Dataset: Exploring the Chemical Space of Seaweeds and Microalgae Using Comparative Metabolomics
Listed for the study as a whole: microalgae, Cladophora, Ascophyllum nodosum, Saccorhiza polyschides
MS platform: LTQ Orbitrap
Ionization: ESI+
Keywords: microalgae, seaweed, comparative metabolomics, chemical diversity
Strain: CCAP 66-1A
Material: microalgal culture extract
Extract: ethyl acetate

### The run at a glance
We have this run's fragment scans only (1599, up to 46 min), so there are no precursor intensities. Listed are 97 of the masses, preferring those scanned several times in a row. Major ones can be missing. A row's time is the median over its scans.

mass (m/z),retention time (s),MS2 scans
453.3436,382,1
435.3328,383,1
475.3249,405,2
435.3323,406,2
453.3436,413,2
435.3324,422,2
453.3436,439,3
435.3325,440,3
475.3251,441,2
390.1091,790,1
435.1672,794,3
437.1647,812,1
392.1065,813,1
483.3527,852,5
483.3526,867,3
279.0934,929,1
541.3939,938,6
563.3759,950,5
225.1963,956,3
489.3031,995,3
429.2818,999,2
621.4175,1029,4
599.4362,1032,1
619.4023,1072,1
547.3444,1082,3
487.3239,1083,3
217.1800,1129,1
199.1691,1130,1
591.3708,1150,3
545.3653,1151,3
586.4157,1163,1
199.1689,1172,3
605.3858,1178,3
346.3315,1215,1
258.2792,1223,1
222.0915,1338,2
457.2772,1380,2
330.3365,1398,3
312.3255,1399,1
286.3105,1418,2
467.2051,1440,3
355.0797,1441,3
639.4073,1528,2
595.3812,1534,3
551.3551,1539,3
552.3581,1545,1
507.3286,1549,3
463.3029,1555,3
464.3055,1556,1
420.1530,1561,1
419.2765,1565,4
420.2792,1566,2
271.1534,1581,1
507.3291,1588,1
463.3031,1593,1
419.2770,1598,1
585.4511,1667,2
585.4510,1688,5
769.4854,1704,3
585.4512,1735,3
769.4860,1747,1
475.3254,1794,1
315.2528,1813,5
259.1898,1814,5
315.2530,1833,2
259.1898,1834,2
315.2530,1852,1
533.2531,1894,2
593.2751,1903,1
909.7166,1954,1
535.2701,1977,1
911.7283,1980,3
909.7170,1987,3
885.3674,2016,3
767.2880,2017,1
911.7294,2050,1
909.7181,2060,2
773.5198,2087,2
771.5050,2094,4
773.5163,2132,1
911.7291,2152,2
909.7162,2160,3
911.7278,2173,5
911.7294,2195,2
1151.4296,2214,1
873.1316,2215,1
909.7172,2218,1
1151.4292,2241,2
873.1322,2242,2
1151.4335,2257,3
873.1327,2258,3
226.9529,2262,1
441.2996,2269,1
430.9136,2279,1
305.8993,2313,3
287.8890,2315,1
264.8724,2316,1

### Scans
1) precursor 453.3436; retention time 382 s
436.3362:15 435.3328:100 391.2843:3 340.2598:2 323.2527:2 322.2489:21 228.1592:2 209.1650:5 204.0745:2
Tentatively O=C1CCCCCNC(=O)CCCCCNC(=O)CCCCCNC(=O)CCCCCN1 (C24H44N4O4, [M+H]+). Confidence 0.65. Class: Lactams.
Possible structures for C24H44N4O4 [M+H]+ (probability):
O=C1CCCCCNC(=O)CCCCCNC(=O)CCCCCNC(=O)CCCCCN1 (0.65)
none of these (0.35)
Peak assignments:
209.1650 = C12H21N2O+
322.2489 = C18H32N3O2+
435.3328 = C24H43N4O3+ loss of H2O

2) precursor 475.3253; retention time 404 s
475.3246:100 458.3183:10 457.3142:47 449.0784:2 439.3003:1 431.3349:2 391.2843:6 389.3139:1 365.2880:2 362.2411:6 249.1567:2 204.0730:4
C24H44N4NaO4+; most likely C24H44N4O4 as [M+Na]+. No structure assigned. Confidence 0.88.
Possible structures for C24H44N4O4 [M+Na]+ (probability):
O=C1CCCCCNC(=O)CCCCCNC(=O)CCCCCNC(=O)CCCCCN1 (0.25)
CC(C)CC1NC(=O)C(CC(C)C)NC(=O)C(CC(C)C)NC(=O)C(CC(C)C)NC1=O (0.16)
O=C1CCCCC(=O)NCCCCCCNC(=O)CCCCC(=O)NCCCCCCN1 (0.04)
none of these (0.55)
Peak assignments:
362.2411 = C18H33N3NaO3+
365.2880 = C18H38N4NaO2+
431.3349 = C23H44N4NaO2+ loss of CO2
457.3142 = C24H42N4NaO3+ loss of H2O
475.3246 = C24H44N4NaO4+ precursor

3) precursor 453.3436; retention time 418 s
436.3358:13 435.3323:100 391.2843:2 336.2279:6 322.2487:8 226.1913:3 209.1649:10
Tentatively O=C1CCCCC(=O)NCCCCCCNC(=O)CCCCC(=O)NCCCCCCN1 (C24H44N4O4, [M+H]+). Confidence 0.64. Class: Lactams.
Possible structures for C24H44N4O4 [M+H]+ (probability):
O=C1CCCCC(=O)NCCCCCCNC(=O)CCCCC(=O)NCCCCCCN1 (0.64)
O=C1CCCCCNC(=O)CCCCCNC(=O)CCCCCNC(=O)CCCCCN1 (0.08)
none of these (0.28)
Peak assignments:
209.1649 = C12H21N2O+
322.2487 = C18H32N3O2+
336.2279 = C18H30N3O3+
435.3323 = C24H43N4O3+ loss of H2O

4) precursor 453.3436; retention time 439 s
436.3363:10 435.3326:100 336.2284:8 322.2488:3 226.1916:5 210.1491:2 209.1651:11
Tentatively O=C1CCCCC(=O)NCCCCCCNC(=O)CCCCC(=O)NCCCCCCN1 (C24H44N4O4, [M+H]+). Confidence 0.65. Class: Lactams.
Possible structures for C24H44N4O4 [M+H]+ (probability):
O=C1CCCCC(=O)NCCCCCCNC(=O)CCCCC(=O)NCCCCCCN1 (0.65)
O=C1CCCCCNC(=O)CCCCCNC(=O)CCCCCNC(=O)CCCCCN1 (0.08)
none of these (0.27)
Peak assignments:
209.1651 = C12H21N2O+
226.1916 = C12H24N3O+
336.2284 = C18H30N3O3+
435.3326 = C24H43N4O3+ loss of H2O

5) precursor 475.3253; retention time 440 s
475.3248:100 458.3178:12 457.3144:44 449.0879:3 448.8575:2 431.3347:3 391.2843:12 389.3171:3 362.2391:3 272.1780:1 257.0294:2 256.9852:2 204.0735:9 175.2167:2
Elutes with scan 4, and the two masses fit one molecule, C24H44N4O4, as [M+H]+ there and [M+Na]+ here. That would make the ion C24H44N4NaO4+.
Possible structures for C24H44N4O4 [M+Na]+ (probability):
O=C1CCCCCNC(=O)CCCCCNC(=O)CCCCCNC(=O)CCCCCN1 (0.25)
CC(C)CC1NC(=O)C(CC(C)C)NC(=O)C(CC(C)C)NC(=O)C(CC(C)C)NC1=O (0.16)
O=C1CCCCC(=O)NCCCCCCNC(=O)CCCCC(=O)NCCCCCCN1 (0.04)
none of these (0.55)
Peak assignments:
389.3171 = C24H41N2O2+ loss of H3N2NaO2
431.3347 = C23H44N4NaO2+ loss of CO2
457.3144 = C24H42N4NaO3+ loss of H2O
475.3248 = C24H44N4NaO4+ precursor

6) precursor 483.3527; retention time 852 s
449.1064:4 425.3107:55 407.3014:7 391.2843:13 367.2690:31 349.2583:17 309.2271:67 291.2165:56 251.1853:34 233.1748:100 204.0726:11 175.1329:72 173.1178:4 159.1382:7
Tentatively PPG (8), CC(O)COC(C)COC(C)COC(C)COC(C)COC(C)COC(C)COC(C)CO (C24H50O9, [M+H]+). Confidence 0.65.
Possible structures for C24H50O9 [M+H]+ (probability):
PPG (8), CC(O)COC(C)COC(C)COC(C)COC(C)COC(C)COC(C)COC(C)CO (0.65)
OCCCOCCCOCCCOCCCOCCCOCCCOCCCOCCCO (0.06)
none of these (0.29)
Peak assignments:
159.1382 = C9H19O2+
173.1178 = C9H17O3+
175.1329 = C9H19O3+
233.1748 = C12H25O4+
251.1853 = C12H27O5+
291.2165 = C15H31O5+
309.2271 = C15H33O6+
349.2583 = C18H37O6+
367.2690 = C18H39O7+
407.3014 = C21H43O7+ loss of C3H8O2
425.3107 = C21H45O8+ loss of C3H6O

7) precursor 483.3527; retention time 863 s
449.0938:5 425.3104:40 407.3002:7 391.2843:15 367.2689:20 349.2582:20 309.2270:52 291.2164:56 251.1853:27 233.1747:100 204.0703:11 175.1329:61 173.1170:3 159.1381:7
Tentatively PPG (8), CC(O)COC(C)COC(C)COC(C)COC(C)COC(C)COC(C)COC(C)CO (C24H50O9, [M+H]+). Confidence 0.65. Class: Organooxygen compounds.
Possible structures for C24H50O9 [M+H]+ (probability):
PPG (8), CC(O)COC(C)COC(C)COC(C)COC(C)COC(C)COC(C)COC(C)CO (0.65)
OCCCOCCCOCCCOCCCOCCCOCCCOCCCOCCCO (0.06)
none of these (0.29)
Peak assignments:
159.1381 = C9H19O2+
175.1329 = C9H19O3+
233.1747 = C12H25O4+
251.1853 = C12H27O5+
291.2164 = C15H31O5+
309.2270 = C15H33O6+
349.2582 = C18H37O6+
367.2689 = C18H39O7+
407.3002 = C21H43O7+ loss of C3H8O2
425.3104 = C21H45O8+ loss of C3H6O

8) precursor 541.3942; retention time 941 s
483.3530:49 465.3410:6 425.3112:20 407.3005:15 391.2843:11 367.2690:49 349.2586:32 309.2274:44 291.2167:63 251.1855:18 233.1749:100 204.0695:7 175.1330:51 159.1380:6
[M+H]+ of C27H56O10, probably PPG (9), CC(O)COC(C)COC(C)COC(C)COC(C)COC(C)COC(C)COC(C)COC(C)CO. Confidence 0.74.
Possible structures for C27H56O10 [M+H]+ (probability):
PPG (9), CC(O)COC(C)COC(C)COC(C)COC(C)COC(C)COC(C)COC(C)COC(C)CO (0.74)
none of these (0.26)
Peak assignments:
159.1380 = C9H19O2+
175.1330 = C9H19O3+
233.1749 = C12H25O4+
251.1855 = C12H27O5+
291.2167 = C15H31O5+
309.2274 = C15H33O6+
349.2586 = C18H37O6+
367.2690 = C18H39O7+
407.3005 = C21H43O7+
425.3112 = C21H45O8+
465.3410 = C24H49O8+ loss of C3H8O2
483.3530 = C24H51O9+ loss of C3H6O

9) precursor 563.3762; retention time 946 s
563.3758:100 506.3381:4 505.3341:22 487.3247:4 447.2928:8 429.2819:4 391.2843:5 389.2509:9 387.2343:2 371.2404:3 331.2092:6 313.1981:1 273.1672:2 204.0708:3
[M+Na]+ of C27H56O10; a weak lead is PPG (9), CC(O)COC(C)COC(C)COC(C)COC(C)COC(C)COC(C)COC(C)COC(C)CO or something close to it. Confidence 0.61.
Possible structures for C27H56O10 [M+Na]+ (probability):
PPG (9), CC(O)COC(C)COC(C)COC(C)COC(C)COC(C)COC(C)COC(C)COC(C)CO (0.48)
none of these (0.52)
Peak assignments:
273.1672 = C12H26NaO5+
313.1981 = C15H30NaO5+
331.2092 = C15H32NaO6+
371.2404 = C18H36NaO6+
387.2343 = C18H36NaO7+
389.2509 = C18H38NaO7+
391.2843 = C24H39O4+
429.2819 = C21H42NaO7+
447.2928 = C21H44NaO8+
487.3247 = C24H48NaO8+ loss of C3H8O2
505.3341 = C24H50NaO9+ loss of C3H6O
563.3758 = C27H56NaO10+ precursor

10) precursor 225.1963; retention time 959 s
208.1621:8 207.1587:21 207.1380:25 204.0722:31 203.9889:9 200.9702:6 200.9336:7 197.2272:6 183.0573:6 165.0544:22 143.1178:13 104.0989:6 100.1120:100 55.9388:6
Best structure, with high confidence: Dicyclohexylurea, O=C(NC1CCCCC1)NC1CCCCC1 (C13H24N2O, [M+H]+). Confidence 0.91. Class: Organic carbonic acids and derivatives. A better scan would help confirm this.
Possible structures for C13H24N2O [M+H]+ (probability):
Dicyclohexylurea, O=C(NC1CCCCC1)NC1CCCCC1 (0.91)
none of these (0.09)
Peak assignments:
100.1120 = C6H14N+ from *NC1CCCCC1
143.1178 = C7H15N2O+ from *NC(=O)NC1CCCCC1

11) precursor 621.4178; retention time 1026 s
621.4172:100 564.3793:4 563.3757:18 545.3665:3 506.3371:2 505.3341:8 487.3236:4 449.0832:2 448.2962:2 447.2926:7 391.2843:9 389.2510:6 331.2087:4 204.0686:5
[M+Na]+ of C30H62O11, probably PPG (10), CC(O)COC(C)COC(C)COC(C)COC(C)COC(C)COC(C)COC(C)COC(C)COC(C)CO. Confidence 0.72.
Possible structures for C30H62O11 [M+Na]+ (probability):
PPG (10), CC(O)COC(C)COC(C)COC(C)COC(C)COC(C)COC(C)COC(C)COC(C)COC(C)CO (0.72)
CC(O)COC(C)COC(C)COC(C)COC(C)COCC(C)OCC(C)OCC(C)OCC(C)OCC(C)O (0.05)
none of these (0.23)
Peak assignments:
331.2087 = C15H32NaO6+
389.2510 = C18H38NaO7+
447.2926 = C21H44NaO8+
487.3236 = C24H48NaO8+
505.3341 = C24H50NaO9+
545.3665 = C27H54NaO9+ loss of C3H8O2
563.3757 = C27H56NaO10+ loss of C3H6O
621.4172 = C30H62NaO11+ precursor

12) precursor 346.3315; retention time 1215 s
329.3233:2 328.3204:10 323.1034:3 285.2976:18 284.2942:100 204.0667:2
[M+H]+ of C20H43NO3; a weak lead is 2-[2-(2-hydroxyethoxy)ethyl-tetradecylamino]ethanol, CCCCCCCCCCCCCCN(CCO)CCOCCO or something close to it. Confidence 0.64.
Peak assignments:
284.2942 = C18H38NO+ loss of C2H6O2
328.3204 = C20H42NO2+ loss of H2O

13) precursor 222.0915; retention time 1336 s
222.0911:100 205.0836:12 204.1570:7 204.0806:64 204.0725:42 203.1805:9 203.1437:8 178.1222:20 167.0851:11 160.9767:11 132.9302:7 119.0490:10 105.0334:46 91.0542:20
C15H12NO+; most likely C15H11NO as [M+H]+. No structure assigned. Confidence 0.96.
Possible structures for C15H11NO [M+H]+ (probability):
2,5-Diphenyloxazole, c1ccc(-c2cnc(-c3ccccc3)o2)cc1 (0.19)
none of these (0.81)
Peak assignments:
91.0542 = C7H7+
105.0334 = C7H5O+
119.0490 = C8H7O+
167.0851 = C13H11+ loss of C2HNO
222.0911 = C15H12NO+ precursor

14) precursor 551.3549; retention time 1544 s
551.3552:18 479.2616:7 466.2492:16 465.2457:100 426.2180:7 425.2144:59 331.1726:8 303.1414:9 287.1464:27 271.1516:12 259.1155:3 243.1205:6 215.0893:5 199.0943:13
C29H52NaO8+; most likely C29H52O8 as [M+Na]+. No structure assigned. Confidence 0.97.
Peak assignments:
199.0943 = C8H16NaO4+
215.0893 = C8H16NaO5+
243.1205 = C10H20NaO5+
271.1516 = C12H24NaO5+
287.1464 = C12H24NaO6+
303.1414 = C12H24NaO7+
331.1726 = C14H28NaO7+
425.2144 = C20H34NaO8+
465.2457 = C23H38NaO8+ loss of C6H14
479.2616 = C24H40NaO8+ loss of C5H12
551.3552 = C29H52NaO8+ precursor

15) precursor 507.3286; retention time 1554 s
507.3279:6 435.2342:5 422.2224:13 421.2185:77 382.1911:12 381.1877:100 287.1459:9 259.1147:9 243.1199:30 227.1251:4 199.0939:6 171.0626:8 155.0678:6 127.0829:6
C27H48NaO7+; most likely C27H48O7 as [M+Na]+. No structure assigned. Confidence 0.84.
Possible structures for C27H48O7 [M+Na]+ (probability):
CCCCCCC(C)(C)c1ccc(OCCOCCOCCOCCOCCOCCO)cc1 (0.19)
CCC(C)(CC(C)(C)C)c1ccc(OCCOCCOCCOCCOCCOCCO)cc1 (in silico) (0.04)
CCCCCC(C)(CC)c1ccc(OCCOCCOCCOCCOCCOCCO)cc1 (0.03)
CCC(C)(C)CC(C)(C)c1ccc(OCCOCCOCCOCCOCCOCCO)cc1 (in silico) (0.03)
none of these (0.71)
Peak assignments:
155.0678 = C6H12NaO3+
171.0626 = C6H12NaO4+
199.0939 = C8H16NaO4+
227.1251 = C10H20NaO4+
243.1199 = C10H20NaO5+
259.1147 = C10H20NaO6+
287.1459 = C12H24NaO6+
381.1877 = C18H30NaO7+
421.2185 = C21H34NaO7+ loss of C6H14
435.2342 = C22H36NaO7+ loss of C5H12
507.3279 = C27H48NaO7+ precursor

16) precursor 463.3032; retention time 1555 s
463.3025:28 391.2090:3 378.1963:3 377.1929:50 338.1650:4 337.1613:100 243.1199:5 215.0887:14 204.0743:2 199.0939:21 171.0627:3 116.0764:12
[M+Na]+ of C25H44O6; a weak lead is CCCCCCC(C)(C)c1ccc(OCCOCCOCCOCCOCCO)cc1 or something close to it. Confidence 0.51. Class: Benzene and substituted derivatives.
Possible structures for C25H44O6 [M+Na]+ (probability):
CCCCCCC(C)(C)c1ccc(OCCOCCOCCOCCOCCO)cc1 (0.28)
CCC(C)(CC(C)(C)C)c1ccc(OCCOCCOCCOCCOCCO)cc1 (in silico) (0.04)
none of these (0.68)
Peak assignments:
199.0939 = C8H16NaO4+
215.0887 = C8H16NaO5+
243.1199 = C10H20NaO5+
337.1613 = C16H26NaO6+
377.1929 = C19H30NaO6+ loss of C6H14
463.3025 = C25H44NaO6+ precursor

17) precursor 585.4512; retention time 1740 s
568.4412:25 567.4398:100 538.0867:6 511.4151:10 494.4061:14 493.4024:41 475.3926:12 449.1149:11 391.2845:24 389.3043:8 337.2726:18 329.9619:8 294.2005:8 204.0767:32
C37H61O5+; most likely C37H60O5 as [M+H]+. No structure assigned.

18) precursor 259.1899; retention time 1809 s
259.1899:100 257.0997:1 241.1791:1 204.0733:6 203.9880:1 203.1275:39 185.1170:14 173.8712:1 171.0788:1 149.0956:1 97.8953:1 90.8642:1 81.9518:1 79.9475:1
C14H27O4+; most likely C14H26O4 as [M+H]+. No structure assigned. A better scan would help confirm this. Confidence 0.79.
Possible structures for C14H26O4 [M+H]+ (probability):
dibutyladipate, CCCCOC(=O)CCCCC(=O)OCCCC (0.08)
Diisobutyl adipate, CC(C)COC(=O)CCCCC(=O)OCC(C)C (0.04)
10-butoxy-10-oxodecanoic acid, CCCCOC(=O)CCCCCCCCC(=O)O (in silico) (0.03)
none of these (0.85)
Peak assignments:
185.1170 = C10H17O3+ loss of C4H10O
203.1275 = C10H19O4+ loss of C4H8
259.1899 = C14H27O4+ precursor

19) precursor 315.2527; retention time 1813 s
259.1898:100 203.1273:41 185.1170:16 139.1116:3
[M+H]+ of C18H34O4, probably Dibutyl sebacate, CCCCOC(=O)CCCCCCCCC(=O)OCCCC. Confidence 0.87. Class: Fatty Acyls.
Possible structures for C18H34O4 [M+H]+ (probability):
Dibutyl sebacate, CCCCOC(=O)CCCCCCCCC(=O)OCCCC (0.87)
none of these (0.13)
Peak assignments:
185.1170 = C10H17O3+
203.1273 = C10H19O4+
259.1898 = C14H27O4+ from *OC(=O)CCCCCCCCC(=O)OCCCC

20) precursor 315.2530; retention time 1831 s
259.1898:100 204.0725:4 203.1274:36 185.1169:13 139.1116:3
[M+H]+ of C18H34O4, probably Dibutyl sebacate, CCCCOC(=O)CCCCCCCCC(=O)OCCCC. Confidence 0.87. Class: Fatty Acyls.
Possible structures for C18H34O4 [M+H]+ (probability):
Dibutyl sebacate, CCCCOC(=O)CCCCCCCCC(=O)OCCCC (0.87)
none of these (0.13)
Peak assignments:
185.1169 = C10H17O3+
203.1274 = C10H19O4+
259.1898 = C14H27O4+ from *OC(=O)CCCCCCCCC(=O)OCCCC

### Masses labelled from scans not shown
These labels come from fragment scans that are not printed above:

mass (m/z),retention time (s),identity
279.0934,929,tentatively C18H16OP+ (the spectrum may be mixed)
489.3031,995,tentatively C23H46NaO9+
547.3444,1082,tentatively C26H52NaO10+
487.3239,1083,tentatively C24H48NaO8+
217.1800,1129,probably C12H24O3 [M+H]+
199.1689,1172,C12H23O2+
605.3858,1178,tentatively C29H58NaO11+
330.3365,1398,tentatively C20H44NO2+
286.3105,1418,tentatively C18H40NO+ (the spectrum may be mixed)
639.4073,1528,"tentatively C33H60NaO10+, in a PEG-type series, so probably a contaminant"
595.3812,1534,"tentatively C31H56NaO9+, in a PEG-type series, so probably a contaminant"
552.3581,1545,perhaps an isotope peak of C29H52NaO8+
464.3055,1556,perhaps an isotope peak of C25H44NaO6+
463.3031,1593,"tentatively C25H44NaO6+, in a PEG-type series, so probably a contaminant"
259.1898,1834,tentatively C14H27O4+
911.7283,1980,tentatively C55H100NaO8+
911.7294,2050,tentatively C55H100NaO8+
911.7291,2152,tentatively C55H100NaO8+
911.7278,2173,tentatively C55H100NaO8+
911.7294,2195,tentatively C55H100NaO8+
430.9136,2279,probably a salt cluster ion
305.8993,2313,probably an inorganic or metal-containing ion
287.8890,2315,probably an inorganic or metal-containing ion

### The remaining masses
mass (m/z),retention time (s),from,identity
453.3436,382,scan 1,"tentatively O=C1CCCCCNC(=O)CCCCCNC(=O)CCCCCNC(=O)CCCCCN1, C24H44N4O4 [M+H]+, usually a lab contaminant"
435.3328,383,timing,"probably [M+H-H2O]+ of the molecule that gives 453.3436 (tentatively O=C1CCCCCNC(=O)CCCCCNC(=O)CCCCCNC(=O)CCCCCN1), usually a lab contaminant"
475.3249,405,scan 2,probably C24H44N4O4 [M+Na]+
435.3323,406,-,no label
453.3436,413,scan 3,"tentatively O=C1CCCCC(=O)NCCCCCCNC(=O)CCCCC(=O)NCCCCCCN1, C24H44N4O4 [M+H]+, usually a lab contaminant"
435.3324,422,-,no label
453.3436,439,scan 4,"tentatively O=C1CCCCC(=O)NCCCCCCNC(=O)CCCCC(=O)NCCCCCCN1, C24H44N4O4 [M+H]+, usually a lab contaminant"
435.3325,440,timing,"probably [M+H-H2O]+ of the molecule that gives 453.3436 (tentatively O=C1CCCCC(=O)NCCCCCCNC(=O)CCCCC(=O)NCCCCCCN1), usually a lab contaminant"
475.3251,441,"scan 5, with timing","probably [M+Na]+ of the molecule that gives 453.3436 (tentatively O=C1CCCCC(=O)NCCCCCCNC(=O)CCCCC(=O)NCCCCCCN1), usually a lab contaminant"
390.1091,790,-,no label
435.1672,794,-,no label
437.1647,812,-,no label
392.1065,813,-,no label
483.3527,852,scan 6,"tentatively PPG (8), C24H50O9 [M+H]+, usually a lab contaminant"
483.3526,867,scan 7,"tentatively PPG (8), C24H50O9 [M+H]+, usually a lab contaminant"
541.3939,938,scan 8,"likely PPG (9), C27H56O10 [M+H]+, usually a lab contaminant"
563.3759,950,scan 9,"tentatively PPG (9) or an isomer, C27H56O10 [M+Na]+, usually a lab contaminant"
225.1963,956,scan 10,"likely Dicyclohexylurea, C13H24N2O [M+H]+, usually a lab contaminant"
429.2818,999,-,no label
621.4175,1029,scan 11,"likely PPG (10), C30H62O11 [M+Na]+, usually a lab contaminant"
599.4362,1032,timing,"probably [M+H]+ of the molecule that gives 621.4175 (likely PPG (10)), usually a lab contaminant"
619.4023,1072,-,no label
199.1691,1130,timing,probably [M+H-H2O]+ of the molecule that gives 217.1800 (C12H24O3)
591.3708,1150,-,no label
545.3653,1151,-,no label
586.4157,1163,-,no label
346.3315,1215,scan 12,"tentatively 2-[2-(2-hydroxyethoxy)ethyl-tetradecylamino]ethanol or an isomer, C20H43NO3 [M+H]+, usually a lab contaminant"
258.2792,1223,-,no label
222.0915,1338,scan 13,probably C15H11NO [M+H]+
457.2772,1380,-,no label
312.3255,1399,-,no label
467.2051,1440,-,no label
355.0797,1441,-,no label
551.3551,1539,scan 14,"probably C29H52O8 [M+Na]+, in a PEG-type series, so probably a contaminant"
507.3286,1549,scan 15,"probably C27H48O7 [M+Na]+, in a PEG-type series, so probably a contaminant"
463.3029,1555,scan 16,"tentatively CCCCCCC(C)(C)c1ccc(OCCOCCOCCOCCOCCO)cc1 or an isomer, C25H44O6 [M+Na]+, usually a lab contaminant"
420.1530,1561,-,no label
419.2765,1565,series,"probably an ethoxylated polymer, in a series with steps of C2H4O"
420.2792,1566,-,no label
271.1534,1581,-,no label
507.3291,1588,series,"probably an ethoxylated polymer, in a series with steps of C2H4O"
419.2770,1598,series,"probably an ethoxylated polymer, in a series with steps of C2H4O"
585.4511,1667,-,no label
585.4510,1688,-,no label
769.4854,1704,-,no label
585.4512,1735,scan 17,probably C37H60O5 [M+H]+
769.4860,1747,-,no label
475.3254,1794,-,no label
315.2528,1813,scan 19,"likely Dibutyl sebacate, C18H34O4 [M+H]+, usually a lab contaminant"
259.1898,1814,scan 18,probably C14H26O4 [M+H]+
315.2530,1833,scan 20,"likely Dibutyl sebacate, C18H34O4 [M+H]+, usually a lab contaminant"
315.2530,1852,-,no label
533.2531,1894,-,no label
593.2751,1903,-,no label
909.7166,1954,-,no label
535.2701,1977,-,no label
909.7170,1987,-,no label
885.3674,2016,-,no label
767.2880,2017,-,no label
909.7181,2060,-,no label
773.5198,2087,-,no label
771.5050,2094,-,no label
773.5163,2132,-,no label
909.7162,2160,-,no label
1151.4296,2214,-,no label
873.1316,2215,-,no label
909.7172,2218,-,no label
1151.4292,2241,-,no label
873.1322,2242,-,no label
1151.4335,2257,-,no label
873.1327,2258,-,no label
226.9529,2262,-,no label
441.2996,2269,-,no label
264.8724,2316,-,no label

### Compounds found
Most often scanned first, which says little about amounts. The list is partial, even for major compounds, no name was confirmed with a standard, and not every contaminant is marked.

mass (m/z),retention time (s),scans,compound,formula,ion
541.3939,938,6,"likely PPG (9), usually a lab contaminant",C27H56O10,[M+H]+
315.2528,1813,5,"likely Dibutyl sebacate, usually a lab contaminant",C18H34O4,[M+H]+
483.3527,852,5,"tentatively PPG (8), usually a lab contaminant",C24H50O9,[M+H]+
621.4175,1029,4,"likely PPG (10), usually a lab contaminant",C30H62O11,[M+Na]+
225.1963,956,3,"likely Dicyclohexylurea, usually a lab contaminant",C13H24N2O,[M+H]+
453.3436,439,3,"tentatively O=C1CCCCC(=O)NCCCCCCNC(=O)CCCCC(=O)NCCCCCCN1, usually a lab contaminant",C24H44N4O4,[M+H]+
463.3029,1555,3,"tentatively CCCCCCC(C)(C)c1ccc(OCCOCCOCCOCCOCCO)cc1 or an isomer, usually a lab contaminant",C25H44O6,[M+Na]+
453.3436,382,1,"tentatively O=C1CCCCCNC(=O)CCCCCNC(=O)CCCCCNC(=O)CCCCCN1, usually a lab contaminant",C24H44N4O4,[M+H]+
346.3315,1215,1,"tentatively 2-[2-(2-hydroxyethoxy)ethyl-tetradecylamino]ethanol or an isomer, usually a lab contaminant",C20H43NO3,[M+H]+